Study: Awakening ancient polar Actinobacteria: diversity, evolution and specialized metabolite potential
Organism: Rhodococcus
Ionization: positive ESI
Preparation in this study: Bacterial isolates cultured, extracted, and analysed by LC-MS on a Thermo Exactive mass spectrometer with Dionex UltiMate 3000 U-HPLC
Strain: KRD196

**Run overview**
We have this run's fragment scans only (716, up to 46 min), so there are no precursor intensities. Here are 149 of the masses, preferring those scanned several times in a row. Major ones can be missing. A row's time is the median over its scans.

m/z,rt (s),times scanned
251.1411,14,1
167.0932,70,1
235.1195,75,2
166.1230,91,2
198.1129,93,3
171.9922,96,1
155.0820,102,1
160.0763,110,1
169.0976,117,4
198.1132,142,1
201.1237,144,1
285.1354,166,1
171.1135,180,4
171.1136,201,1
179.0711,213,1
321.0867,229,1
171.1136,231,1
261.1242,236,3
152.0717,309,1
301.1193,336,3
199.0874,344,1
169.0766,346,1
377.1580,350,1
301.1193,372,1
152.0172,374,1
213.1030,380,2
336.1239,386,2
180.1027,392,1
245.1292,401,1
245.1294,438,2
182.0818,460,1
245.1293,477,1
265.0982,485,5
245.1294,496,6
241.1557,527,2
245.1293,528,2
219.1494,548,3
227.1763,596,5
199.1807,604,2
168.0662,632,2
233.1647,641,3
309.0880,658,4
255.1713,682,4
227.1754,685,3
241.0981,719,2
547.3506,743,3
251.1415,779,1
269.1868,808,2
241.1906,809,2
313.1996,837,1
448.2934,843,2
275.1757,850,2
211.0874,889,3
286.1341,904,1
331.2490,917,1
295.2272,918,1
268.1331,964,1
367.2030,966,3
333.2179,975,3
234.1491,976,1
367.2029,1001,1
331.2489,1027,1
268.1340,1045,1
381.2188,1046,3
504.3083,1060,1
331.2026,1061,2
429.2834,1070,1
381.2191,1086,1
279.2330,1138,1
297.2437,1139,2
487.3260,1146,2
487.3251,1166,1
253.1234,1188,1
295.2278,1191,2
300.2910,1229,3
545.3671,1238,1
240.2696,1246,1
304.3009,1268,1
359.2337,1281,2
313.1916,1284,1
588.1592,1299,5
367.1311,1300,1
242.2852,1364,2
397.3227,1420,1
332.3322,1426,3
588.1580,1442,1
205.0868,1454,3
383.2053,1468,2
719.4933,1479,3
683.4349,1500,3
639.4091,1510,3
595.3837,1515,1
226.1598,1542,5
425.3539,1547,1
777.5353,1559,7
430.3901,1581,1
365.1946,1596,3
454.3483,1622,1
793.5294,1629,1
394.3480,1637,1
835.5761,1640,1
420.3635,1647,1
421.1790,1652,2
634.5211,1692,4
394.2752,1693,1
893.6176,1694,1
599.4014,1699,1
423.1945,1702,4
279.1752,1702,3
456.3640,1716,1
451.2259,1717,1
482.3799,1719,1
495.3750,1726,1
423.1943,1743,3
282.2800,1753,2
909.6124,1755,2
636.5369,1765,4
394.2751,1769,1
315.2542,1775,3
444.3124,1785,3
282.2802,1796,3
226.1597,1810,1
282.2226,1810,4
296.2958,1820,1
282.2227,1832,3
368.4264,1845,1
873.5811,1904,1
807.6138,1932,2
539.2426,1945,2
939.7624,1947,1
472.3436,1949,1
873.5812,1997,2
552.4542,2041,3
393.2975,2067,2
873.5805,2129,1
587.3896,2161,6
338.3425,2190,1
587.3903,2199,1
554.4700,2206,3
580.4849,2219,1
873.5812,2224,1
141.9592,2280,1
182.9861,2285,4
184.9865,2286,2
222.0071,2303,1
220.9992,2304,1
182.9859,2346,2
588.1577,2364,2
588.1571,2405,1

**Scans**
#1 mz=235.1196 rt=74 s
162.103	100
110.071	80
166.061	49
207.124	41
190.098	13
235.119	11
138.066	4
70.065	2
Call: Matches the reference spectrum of Cyclo(his-pro). Formula C11H14N4O2, ion [M+H]+, structure O=C1NC(Cc2cnc[nH]2)C(=O)N2CCCC12. Class: Carboxylic acids and derivatives.
Assigned peaks:
- m/z 235.119 precursor
- m/z 207.124 C10H15N4O+ loss of CO
- m/z 190.098 C10H12N3O+ loss of CH3NO
- m/z 166.061 C7H8N3O2+ loss of C4H7N
- m/z 162.103 C9H12N3+ loss of C2H3NO2
- m/z 138.066 C6H8N3O+ loss of C5H7NO
- m/z 110.071 C5H8N3+ histidine immonium
- m/z 70.065 C4H8N+ pyrrolinium (proline/pyrrolidine immonium)

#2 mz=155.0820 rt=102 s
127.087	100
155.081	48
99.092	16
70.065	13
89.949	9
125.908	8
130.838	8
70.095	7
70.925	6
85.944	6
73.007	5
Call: Tentatively Cyclo-prolylglycine, O=C1NCC(=O)N2CCCC12 or a related isomer (C7H10N2O2, [M+H]+). Confidence 0.61.
Assigned peaks:
- m/z 155.081 precursor
- m/z 127.087 C6H11N2O+ loss of CO
- m/z 99.092 C5H11N2+ loss of C2O2
- m/z 70.065 C4H8N+ loss of C3H3NO2

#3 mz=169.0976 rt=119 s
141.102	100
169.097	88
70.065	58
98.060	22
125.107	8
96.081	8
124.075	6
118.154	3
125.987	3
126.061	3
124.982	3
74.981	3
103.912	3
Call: Tentatively Cyclo(-Ala-Pro), CC1N=C(O)C2CCCN2C1=O (C8H12N2O2, [M+H]+). Confidence 0.68. Likely class: Carboxylic acids and derivatives.
Assigned peaks:
- m/z 169.097 precursor
- m/z 141.102 C7H13N2O+ loss of CO
- m/z 125.107 C7H13N2+ loss of CO2
- m/z 124.075 C7H10NO+ loss of CH3NO
- m/z 98.060 C5H8NO+ loss of C3H5NO
- m/z 96.081 C6H10N+ loss of C2H3NO2
- m/z 70.065 C4H8N+ loss of C4H5NO2
Possible structures for C8H12N2O2 [M+H]+ (probability):
- Cyclo(-Ala-Pro), CC1N=C(O)C2CCCN2C1=O (0.68)
- CC1C(=O)NC(=O)C2CCCN12 (0.03)
- none of these (0.29)

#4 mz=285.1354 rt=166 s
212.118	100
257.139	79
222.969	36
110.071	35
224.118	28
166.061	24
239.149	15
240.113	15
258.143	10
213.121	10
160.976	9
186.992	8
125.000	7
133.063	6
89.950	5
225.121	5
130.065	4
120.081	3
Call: Tentatively CYCLO(-HIS-PHE), O=C1NC(Cc2cnc[nH]2)C(=O)NC1Cc1ccccc1 or a related isomer (C15H16N4O2, [M+H]+). Confidence 0.57. Likely class: Carboxylic acids and derivatives.
Assigned peaks:
- m/z 257.139 C14H17N4O+ loss of CO
- m/z 240.113 C14H14N3O+ loss of CH3NO
- m/z 224.118 C14H14N3+ loss of CH3NO2
- m/z 212.118 C13H14N3+ loss of C2H3NO2
- m/z 166.061 C7H8N3O2+
- m/z 130.065 C9H8N+
- m/z 110.071 C5H8N3+

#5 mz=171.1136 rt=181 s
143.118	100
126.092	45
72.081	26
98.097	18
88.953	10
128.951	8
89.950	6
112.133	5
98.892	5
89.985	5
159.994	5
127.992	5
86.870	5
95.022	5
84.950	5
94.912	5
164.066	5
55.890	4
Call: C8H15N2O2+; most likely C8H14N2O2 as [M+H]+. No structure assigned. This scan alone may not settle the call. Confidence 0.90.
Assigned peaks:
- m/z 143.118 C7H15N2O+ loss of CO
- m/z 126.092 C7H12NO+ loss of CH3NO
- m/z 98.097 C6H12N+ loss of C2H3NO2
- m/z 72.081 C4H10N+ loss of C4H5NO2
Possible structures for C8H14N2O2 [M+H]+ (probability):
- 5,5-diethyl-1,3-diazinane-4,6-dione, CCC1(CC)C(=O)NCNC1=O (0.12)
- 3,3-diethylpiperazine-2,5-dione, CCC1(CC)NC(=O)CNC1=O (0.06)
- 3-(2-methylpropyl)piperazine-2,5-dione, CC(C)CC1NC(=O)CNC1=O (0.04)
- 3,3-diethylpiperazine-2,6-dione, CCC1(CC)NCC(=O)NC1=O (0.03)
- none of these (0.75)

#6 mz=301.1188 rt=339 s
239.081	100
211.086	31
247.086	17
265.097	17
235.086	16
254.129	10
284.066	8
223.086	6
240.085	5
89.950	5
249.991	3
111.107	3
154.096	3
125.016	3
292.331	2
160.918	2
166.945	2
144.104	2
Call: Tentatively 3,4,5-trihydroxy-1-(9H-pyrido[3,4-b]indol-1-yl)pentan-1-one, O=C(CC(O)C(O)CO)c1nccc2c1[nH]c1ccccc12 (C16H16N2O4, [M+H]+). Confidence 0.54. Likely class: Harmala alkaloids.
Assigned peaks:
- m/z 265.097 C16H13N2O2+ loss of 2 H2O
- m/z 247.086 C16H11N2O+ loss of 3 H2O
- m/z 239.081 C14H11N2O2+ loss of C2H6O2
- m/z 235.086 C15H11N2O+
- m/z 223.086 C14H11N2O+ loss of C2H6O3
- m/z 211.086 C13H11N2O+ loss of C3H6O3
Possible structures for C16H16N2O4 [M+H]+ (probability):
- 3,4,5-trihydroxy-1-(9H-pyrido[3,4-b]indol-1-yl)pentan-1-one, O=C(CC(O)C(O)CO)c1nccc2c1[nH]c1ccccc12 (0.54)
- 3,4,5-trihydroxy-2-(9H-pyrido[3,4-b]indol-1-yl)pentanal, O=CC(c1nccc2c1[nH]c1ccccc12)C(O)C(O)CO (0.08)
- none of these (0.38)

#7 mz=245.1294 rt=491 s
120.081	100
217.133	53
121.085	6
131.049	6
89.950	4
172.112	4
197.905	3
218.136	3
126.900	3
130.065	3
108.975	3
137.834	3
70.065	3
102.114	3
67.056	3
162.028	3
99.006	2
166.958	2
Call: [M+H]+ of C14H16N2O2: cyclo(L-Phe-D-Pro), O=C1NC(Cc2ccccc2)C(=O)N2CCCC12, or an isomer much like it. Confidence 0.94. Likely class: Carboxylic acids and derivatives.
Assigned peaks:
- m/z 217.133 C13H17N2O+ loss of CO
- m/z 131.049 C9H7O+
- m/z 120.081 C8H10N+

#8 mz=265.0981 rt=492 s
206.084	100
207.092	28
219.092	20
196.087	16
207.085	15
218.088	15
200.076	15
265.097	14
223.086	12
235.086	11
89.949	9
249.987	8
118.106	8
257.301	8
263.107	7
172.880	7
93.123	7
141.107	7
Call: C16H13N2O2+; most likely C16H12N2O2 as [M+H]+. No structure assigned. Confidence 0.87.
Assigned peaks:
- m/z 265.097 precursor
- m/z 235.086 C15H11N2O+ loss of CH2O
- m/z 219.092 C15H11N2+ loss of CH2O2
- m/z 207.092 C14H11N2+ loss of C2H2O2
- m/z 206.084 C14H10N2+•
Possible structures for C16H12N2O2 [M+H]+ (probability):
- Perlolyrine, OCc1ccc(-c2nccc3c2[nH]c2ccccc23)o1 (0.46)
- none of these (0.54)

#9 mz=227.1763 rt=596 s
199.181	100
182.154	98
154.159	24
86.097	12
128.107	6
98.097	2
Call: C12H23N2O2+; most likely C12H22N2O2 as [M+H]+. No structure assigned. Confidence 0.99. Likely class: Carboxylic acids and derivatives.
Assigned peaks:
- m/z 199.181 C11H23N2O+ loss of CO
- m/z 182.154 C11H20NO+ loss of CH3NO
- m/z 154.159 C10H20N+ loss of C2H3NO2
- m/z 128.107 C7H14NO+ loss of C5H9NO
- m/z 86.097 C5H12N+
Possible structures for C12H22N2O2 [M+H]+ (probability):
- Cyclo(L-leucyl-leucyl), CC(C)CC1NC(=O)C(CC(C)C)NC1=O (0.28)
- Cyclo-(Leu-Ile), CCC(C)C1N=C(O)C(CC(C)C)N=C1O (0.14)
- cyclo(L-isoleucyl-isoleucyl), CCC(C)C1NC(=O)C(C(C)CC)NC1=O (0.07)
- none of these (0.51)

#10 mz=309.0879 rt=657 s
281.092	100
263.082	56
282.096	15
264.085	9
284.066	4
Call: [M+H]+ of C17H12N2O4, probably Flazin, O=C(O)c1cc2c([nH]c3ccccc32)c(-c2ccc(CO)o2)n1. Confidence 0.76.
Assigned peaks:
- m/z 281.092 C16H13N2O3+ loss of CO
- m/z 263.082 C16H11N2O2+ loss of CH2O2
Possible structures for C17H12N2O4 [M+H]+ (probability):
- Flazin, O=C(O)c1cc2c([nH]c3ccccc32)c(-c2ccc(CO)o2)n1 (0.76)
- none of these (0.24)

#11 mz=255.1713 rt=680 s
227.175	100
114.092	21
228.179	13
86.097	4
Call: C13H23N2O3+; most likely C13H22N2O3 as [M+H]+. No structure assigned. Confidence 0.89. Likely class: Carboxylic acids and derivatives.
Assigned peaks:
- m/z 227.175 C12H23N2O2+ loss of CO
- m/z 114.092 C6H12NO+

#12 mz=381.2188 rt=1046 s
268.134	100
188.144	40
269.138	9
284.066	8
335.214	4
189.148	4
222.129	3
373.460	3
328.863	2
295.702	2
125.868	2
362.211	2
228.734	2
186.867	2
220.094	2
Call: C23H29N2O3+; most likely C23H28N2O3 as [M+H]+. No structure assigned. Confidence 0.93. Likely class: Carboxylic acids and derivatives.
Assigned peaks:
- m/z 268.134 C17H18NO2+
- m/z 188.144 C13H18N+

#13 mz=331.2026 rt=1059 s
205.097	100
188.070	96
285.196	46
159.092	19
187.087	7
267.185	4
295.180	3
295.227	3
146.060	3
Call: Trp-C8:0, C19H26N2O3, [M+H]+, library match (level 2). SMILES CCCCCCCC(=O)NC(Cc1c[nH]c2ccccc12)C(=O)O Isomers are not excluded.
Assigned peaks:
- m/z 285.196 C18H25N2O+ loss of CH2O2
- m/z 205.097 C11H13N2O2+ from *NC(Cc1c[nH]c2ccccc12)C(=O)O
- m/z 188.070 C11H10NO2+ from *C(Cc1c[nH]c2ccccc12)C(=O)O
- m/z 187.087 C11H11N2O+
- m/z 159.092 C10H11N2+ tryptophan immonium
- m/z 146.060 C9H8NO+

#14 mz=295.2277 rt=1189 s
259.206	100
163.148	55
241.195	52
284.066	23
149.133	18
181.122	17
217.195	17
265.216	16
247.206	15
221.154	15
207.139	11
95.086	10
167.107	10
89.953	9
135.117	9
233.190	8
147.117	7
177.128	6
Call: Tentatively the lipid FA 18:3;O (C18H30O3, [M+H]+). Confidence 0.56.
Assigned peaks:
- m/z 265.216 C17H29O2+ loss of CH2O
- m/z 259.206 C18H27O+ loss of 2 H2O
- m/z 247.206 C17H27O+ loss of CH4O2
- m/z 241.195 C18H25+ loss of 3 H2O
- m/z 233.190 C16H25O+ loss of C2H6O2
- m/z 221.154 C14H21O2+ loss of C4H10O
- m/z 217.195 C16H25+ loss of C2H6O3
- m/z 207.139 C13H19O2+ loss of C5H12O
- m/z 181.122 C11H17O2+
- m/z 177.128 C12H17O+
- m/z 167.107 C10H15O2+
- m/z 163.148 C12H19+
- m/z 149.133 C11H17+
- m/z 147.117 C11H15+
- m/z 135.117 C10H15+
- m/z 95.086 C7H11+

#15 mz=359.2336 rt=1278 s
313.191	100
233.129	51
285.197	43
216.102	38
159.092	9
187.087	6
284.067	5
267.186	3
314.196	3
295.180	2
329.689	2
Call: Tentatively ethyl (2S)-3-(1H-indol-3-yl)-2-(octanoylamino)propanoate, CCCCCCCC(=O)NC(Cc1c[nH]c2ccccc12)C(=O)OCC (C21H30N2O3, [M+H]+). Confidence 0.59. Likely class: Carboxylic acids and derivatives.
Assigned peaks:
- m/z 313.191 C19H25N2O2+ loss of C2H6O
- m/z 285.197 C18H25N2O+ loss of C3H6O2
- m/z 233.129 C13H17N2O2+
- m/z 216.102 C13H14NO2+
- m/z 187.087 C11H11N2O+
- m/z 159.092 C10H11N2+
Possible structures for C21H30N2O3 [M+H]+ (probability):
- ethyl (2S)-3-(1H-indol-3-yl)-2-(octanoylamino)propanoate, CCCCCCCC(=O)NC(Cc1c[nH]c2ccccc12)C(=O)OCC (0.59)
- none of these (0.41)

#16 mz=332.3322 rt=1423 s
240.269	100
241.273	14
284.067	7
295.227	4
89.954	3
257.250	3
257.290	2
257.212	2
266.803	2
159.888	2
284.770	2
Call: [M]+ of C23H42N; probably Benzyl-dimethyl-tetradecylammonium, CCCCCCCCCCCCCC[N+](C)(C)Cc1ccccc1 or a near isomer. Confidence 0.86. Likely class: Benzene and substituted derivatives. This scan alone may not settle the call.
Assigned peaks:
- m/z 240.269 C16H34N+ loss of C7H8

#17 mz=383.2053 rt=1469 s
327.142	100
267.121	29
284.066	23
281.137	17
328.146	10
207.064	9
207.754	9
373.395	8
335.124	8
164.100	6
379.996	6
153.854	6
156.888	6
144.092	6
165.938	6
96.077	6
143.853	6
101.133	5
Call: Tentatively Tributyl citrate, CCCCOC(=O)CC(O)(CC(=O)OCCCC)C(=O)OCCCC (C18H32O7, [M+Na]+). Confidence 0.67. Likely class: Carboxylic acids and derivatives.
Assigned peaks:
- m/z 327.142 C14H24NaO7+ loss of C4H8
- m/z 281.137 C13H22NaO5+
- m/z 267.121 C12H20NaO5+
- m/z 207.064 C9H12NaO4+
- m/z 101.133 C7H17+
Possible structures for C18H32O7 [M+Na]+ (probability):
- Tributyl citrate, CCCCOC(=O)CC(O)(CC(=O)OCCCC)C(=O)OCCCC (0.67)
- none of these (0.33)

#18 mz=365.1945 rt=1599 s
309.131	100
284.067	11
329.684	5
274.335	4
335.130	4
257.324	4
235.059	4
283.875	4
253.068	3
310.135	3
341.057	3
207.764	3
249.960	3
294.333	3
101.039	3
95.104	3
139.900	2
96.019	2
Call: C18H30NaO6+; most likely C18H30O6 as [M+Na]+. No structure assigned. Confidence 0.93.
Assigned peaks:
- m/z 309.131 C14H22NaO6+ loss of C4H8
Possible structures for C18H30O6 [M+Na]+ (probability):
- tributyl (Z)-prop-1-ene-1,2,3-tricarboxylate, CCCCOC(=O)C=C(CC(=O)OCCCC)C(=O)OCCCC (0.32)
- tris(2-methylpropyl) (E)-prop-1-ene-1,2,3-tricarboxylate, CC(C)COC(=O)C=C(CC(=O)OCC(C)C)C(=O)OCC(C)C (0.08)
- tributyl cyclopropane-1,2,3-tricarboxylate, CCCCOC(=O)C1C(C(=O)OCCCC)C1C(=O)OCCCC (0.07)
- tris(2-methylpropyl) cyclopropane-1,2,3-tricarboxylate, CC(C)COC(=O)C1C(C(=O)OCC(C)C)C1C(=O)OCC(C)C (0.03)
- none of these (0.50)

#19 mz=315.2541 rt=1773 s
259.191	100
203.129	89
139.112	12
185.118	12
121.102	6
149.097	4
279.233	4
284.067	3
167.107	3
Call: [M+H]+ of Dibutyl sebacate (C18H34O4); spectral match. CCCCOC(=O)CCCCCCCCC(=O)OCCCC Stereochemistry is not determined. Class: Lipids and lipid-like molecules / Fatty Acyls.
Assigned peaks:
- m/z 259.191 C14H27O4+ from *OC(=O)CCCCCCCCC(=O)OCCCC
- m/z 203.129 C10H19O4+
- m/z 185.118 C10H17O3+
- m/z 167.107 C10H15O2+
- m/z 149.097 C10H13O+
- m/z 139.112 C9H15O+
- m/z 121.102 C9H13+

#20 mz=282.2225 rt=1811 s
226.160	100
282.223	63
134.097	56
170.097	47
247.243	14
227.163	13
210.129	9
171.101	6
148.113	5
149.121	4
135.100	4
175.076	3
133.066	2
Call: C20H28N+; most likely C20H27N as [M+H]+. No structure assigned. Confidence 1.00. Likely class: Benzene and substituted derivatives.
Assigned peaks:
- m/z 282.223 precursor
- m/z 226.160 C16H20N+ loss of C4H8
- m/z 210.129 C15H16N+ loss of C5H12
- m/z 170.097 C12H12N+
- m/z 148.113 C10H14N+
- m/z 134.097 C9H12N+
Possible structures for C20H27N [M+H]+ (probability):
- DBDPA, CC(C)(C)c1ccc(Nc2ccc(C(C)(C)C)cc2)cc1 (0.29)
- none of these (0.71)

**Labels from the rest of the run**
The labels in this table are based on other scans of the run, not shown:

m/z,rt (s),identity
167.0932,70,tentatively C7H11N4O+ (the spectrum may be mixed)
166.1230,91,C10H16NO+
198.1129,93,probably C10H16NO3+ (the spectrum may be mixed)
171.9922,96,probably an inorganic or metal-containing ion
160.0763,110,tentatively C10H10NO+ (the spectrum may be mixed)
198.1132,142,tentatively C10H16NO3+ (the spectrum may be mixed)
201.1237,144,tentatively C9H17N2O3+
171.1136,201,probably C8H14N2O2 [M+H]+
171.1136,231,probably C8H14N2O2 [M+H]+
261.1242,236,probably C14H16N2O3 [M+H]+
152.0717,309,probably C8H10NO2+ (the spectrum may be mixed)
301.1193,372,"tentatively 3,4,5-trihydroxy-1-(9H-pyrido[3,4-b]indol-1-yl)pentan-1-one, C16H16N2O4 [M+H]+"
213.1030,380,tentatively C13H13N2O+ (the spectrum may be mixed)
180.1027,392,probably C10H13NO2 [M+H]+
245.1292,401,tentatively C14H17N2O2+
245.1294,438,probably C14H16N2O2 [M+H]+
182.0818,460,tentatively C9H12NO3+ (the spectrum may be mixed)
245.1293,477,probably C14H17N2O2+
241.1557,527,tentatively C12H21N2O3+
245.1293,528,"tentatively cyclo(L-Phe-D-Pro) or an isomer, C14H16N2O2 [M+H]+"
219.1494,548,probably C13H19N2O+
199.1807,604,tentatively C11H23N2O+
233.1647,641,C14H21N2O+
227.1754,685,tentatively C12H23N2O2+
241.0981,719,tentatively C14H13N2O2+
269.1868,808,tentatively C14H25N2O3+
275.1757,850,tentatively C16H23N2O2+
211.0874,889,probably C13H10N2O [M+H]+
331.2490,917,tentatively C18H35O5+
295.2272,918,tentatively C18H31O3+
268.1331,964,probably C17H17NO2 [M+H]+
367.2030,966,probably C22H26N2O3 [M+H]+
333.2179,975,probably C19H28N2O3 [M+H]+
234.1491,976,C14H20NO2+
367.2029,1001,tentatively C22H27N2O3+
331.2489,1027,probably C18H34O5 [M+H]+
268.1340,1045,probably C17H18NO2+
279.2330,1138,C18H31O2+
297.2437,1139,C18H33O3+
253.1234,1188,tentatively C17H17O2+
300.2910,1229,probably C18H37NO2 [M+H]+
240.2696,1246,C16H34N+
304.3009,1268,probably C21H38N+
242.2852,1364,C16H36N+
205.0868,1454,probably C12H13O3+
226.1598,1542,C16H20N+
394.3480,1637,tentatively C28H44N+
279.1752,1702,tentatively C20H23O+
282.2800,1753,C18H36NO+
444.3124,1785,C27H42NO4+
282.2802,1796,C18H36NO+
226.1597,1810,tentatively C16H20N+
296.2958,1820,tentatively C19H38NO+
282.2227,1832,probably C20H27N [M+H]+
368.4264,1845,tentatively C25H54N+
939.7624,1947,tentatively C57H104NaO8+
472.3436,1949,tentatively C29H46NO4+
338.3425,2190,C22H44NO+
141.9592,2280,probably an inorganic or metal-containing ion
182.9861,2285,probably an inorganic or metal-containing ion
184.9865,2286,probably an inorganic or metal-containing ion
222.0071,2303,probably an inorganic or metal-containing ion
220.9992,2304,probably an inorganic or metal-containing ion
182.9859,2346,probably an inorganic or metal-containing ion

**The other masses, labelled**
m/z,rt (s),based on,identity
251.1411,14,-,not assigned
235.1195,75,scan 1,"putatively Cyclo(his-pro), C11H14N4O2 [M+H]+"
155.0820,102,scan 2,"tentatively Cyclo-prolylglycine or an isomer, C7H10N2O2 [M+H]+"
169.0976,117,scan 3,"tentatively Cyclo(-Ala-Pro), C8H12N2O2 [M+H]+"
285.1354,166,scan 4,"tentatively CYCLO(-HIS-PHE) or an isomer, C15H16N4O2 [M+H]+"
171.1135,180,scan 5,probably C8H14N2O2 [M+H]+
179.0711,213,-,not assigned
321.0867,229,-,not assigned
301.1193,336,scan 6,"tentatively 3,4,5-trihydroxy-1-(9H-pyrido[3,4-b]indol-1-yl)pentan-1-one, C16H16N2O4 [M+H]+"
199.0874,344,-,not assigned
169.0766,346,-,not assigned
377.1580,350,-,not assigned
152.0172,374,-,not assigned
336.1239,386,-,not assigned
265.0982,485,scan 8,probably C16H12N2O2 [M+H]+
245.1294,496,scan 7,"cyclo(L-Phe-D-Pro) or an isomer, C14H16N2O2 [M+H]+"
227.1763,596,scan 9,probably C12H22N2O2 [M+H]+
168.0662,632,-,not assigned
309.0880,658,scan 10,"likely Flazin, C17H12N2O4 [M+H]+"
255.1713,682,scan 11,probably C13H22N2O3 [M+H]+
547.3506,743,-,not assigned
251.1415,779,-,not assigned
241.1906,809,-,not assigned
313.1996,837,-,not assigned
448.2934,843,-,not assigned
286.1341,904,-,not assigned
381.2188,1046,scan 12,probably C23H28N2O3 [M+H]+
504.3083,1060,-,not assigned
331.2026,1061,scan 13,"putatively Trp-C8:0, C19H26N2O3 [M+H]+"
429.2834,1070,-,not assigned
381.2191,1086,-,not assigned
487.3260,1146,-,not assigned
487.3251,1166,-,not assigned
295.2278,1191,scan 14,"tentatively FA 18:3;O, C18H30O3 [M+H]+"
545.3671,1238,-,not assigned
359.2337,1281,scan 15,"tentatively ethyl (2S)-3-(1H-indol-3-yl)-2-(octanoylamino)propanoate, C21H30N2O3 [M+H]+"
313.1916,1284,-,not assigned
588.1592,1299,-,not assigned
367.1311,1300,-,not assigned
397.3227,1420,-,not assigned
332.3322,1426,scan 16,"likely Benzyl-dimethyl-tetradecylammonium or an isomer, C23H42N [M]+, usually a lab contaminant"
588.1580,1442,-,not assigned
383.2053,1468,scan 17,"tentatively Tributyl citrate, C18H32O7 [M+Na]+, usually a lab contaminant"
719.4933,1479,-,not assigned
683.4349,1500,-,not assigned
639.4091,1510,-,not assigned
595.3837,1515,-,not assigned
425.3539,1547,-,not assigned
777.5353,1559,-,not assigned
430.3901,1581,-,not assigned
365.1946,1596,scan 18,probably C18H30O6 [M+Na]+
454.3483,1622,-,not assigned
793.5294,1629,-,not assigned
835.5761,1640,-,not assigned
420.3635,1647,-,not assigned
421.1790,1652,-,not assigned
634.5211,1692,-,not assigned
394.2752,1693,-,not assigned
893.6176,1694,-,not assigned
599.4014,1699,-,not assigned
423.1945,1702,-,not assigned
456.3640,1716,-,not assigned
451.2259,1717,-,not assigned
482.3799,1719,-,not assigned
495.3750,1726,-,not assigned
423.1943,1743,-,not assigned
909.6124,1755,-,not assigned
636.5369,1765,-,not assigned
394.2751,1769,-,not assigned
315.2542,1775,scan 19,"putatively Dibutyl sebacate, C18H34O4 [M+H]+, usually a lab contaminant"
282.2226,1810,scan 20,probably C20H27N [M+H]+
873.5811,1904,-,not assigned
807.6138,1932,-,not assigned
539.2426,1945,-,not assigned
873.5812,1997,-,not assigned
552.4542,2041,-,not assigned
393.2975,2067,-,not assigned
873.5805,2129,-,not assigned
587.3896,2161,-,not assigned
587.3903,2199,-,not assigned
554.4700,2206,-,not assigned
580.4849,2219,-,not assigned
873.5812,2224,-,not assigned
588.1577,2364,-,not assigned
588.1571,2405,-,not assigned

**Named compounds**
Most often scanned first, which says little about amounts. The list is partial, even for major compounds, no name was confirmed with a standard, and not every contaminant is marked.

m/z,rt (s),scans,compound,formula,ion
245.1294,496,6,cyclo(L-Phe-D-Pro) or an isomer,C14H16N2O2,[M+H]+
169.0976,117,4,tentatively Cyclo(-Ala-Pro),C8H12N2O2,[M+H]+
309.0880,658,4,likely Flazin,C17H12N2O4,[M+H]+
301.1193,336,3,"tentatively 3,4,5-trihydroxy-1-(9H-pyrido[3,4-b]indol-1-yl)pentan-1-one",C16H16N2O4,[M+H]+
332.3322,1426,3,"likely Benzyl-dimethyl-tetradecylammonium or an isomer, usually a lab contaminant",C23H42N,[M]+
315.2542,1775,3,"putatively Dibutyl sebacate, usually a lab contaminant",C18H34O4,[M+H]+
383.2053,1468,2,"tentatively Tributyl citrate, usually a lab contaminant",C18H32O7,[M+Na]+
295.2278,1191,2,tentatively FA 18:3;O,C18H30O3,[M+H]+
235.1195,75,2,putatively Cyclo(his-pro),C11H14N4O2,[M+H]+
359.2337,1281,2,tentatively ethyl (2S)-3-(1H-indol-3-yl)-2-(octanoylamino)propanoate,C21H30N2O3,[M+H]+
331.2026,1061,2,putatively Trp-C8:0,C19H26N2O3,[M+H]+
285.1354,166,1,tentatively CYCLO(-HIS-PHE) or an isomer,C15H16N4O2,[M+H]+
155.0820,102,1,tentatively Cyclo-prolylglycine or an isomer,C7H10N2O2,[M+H]+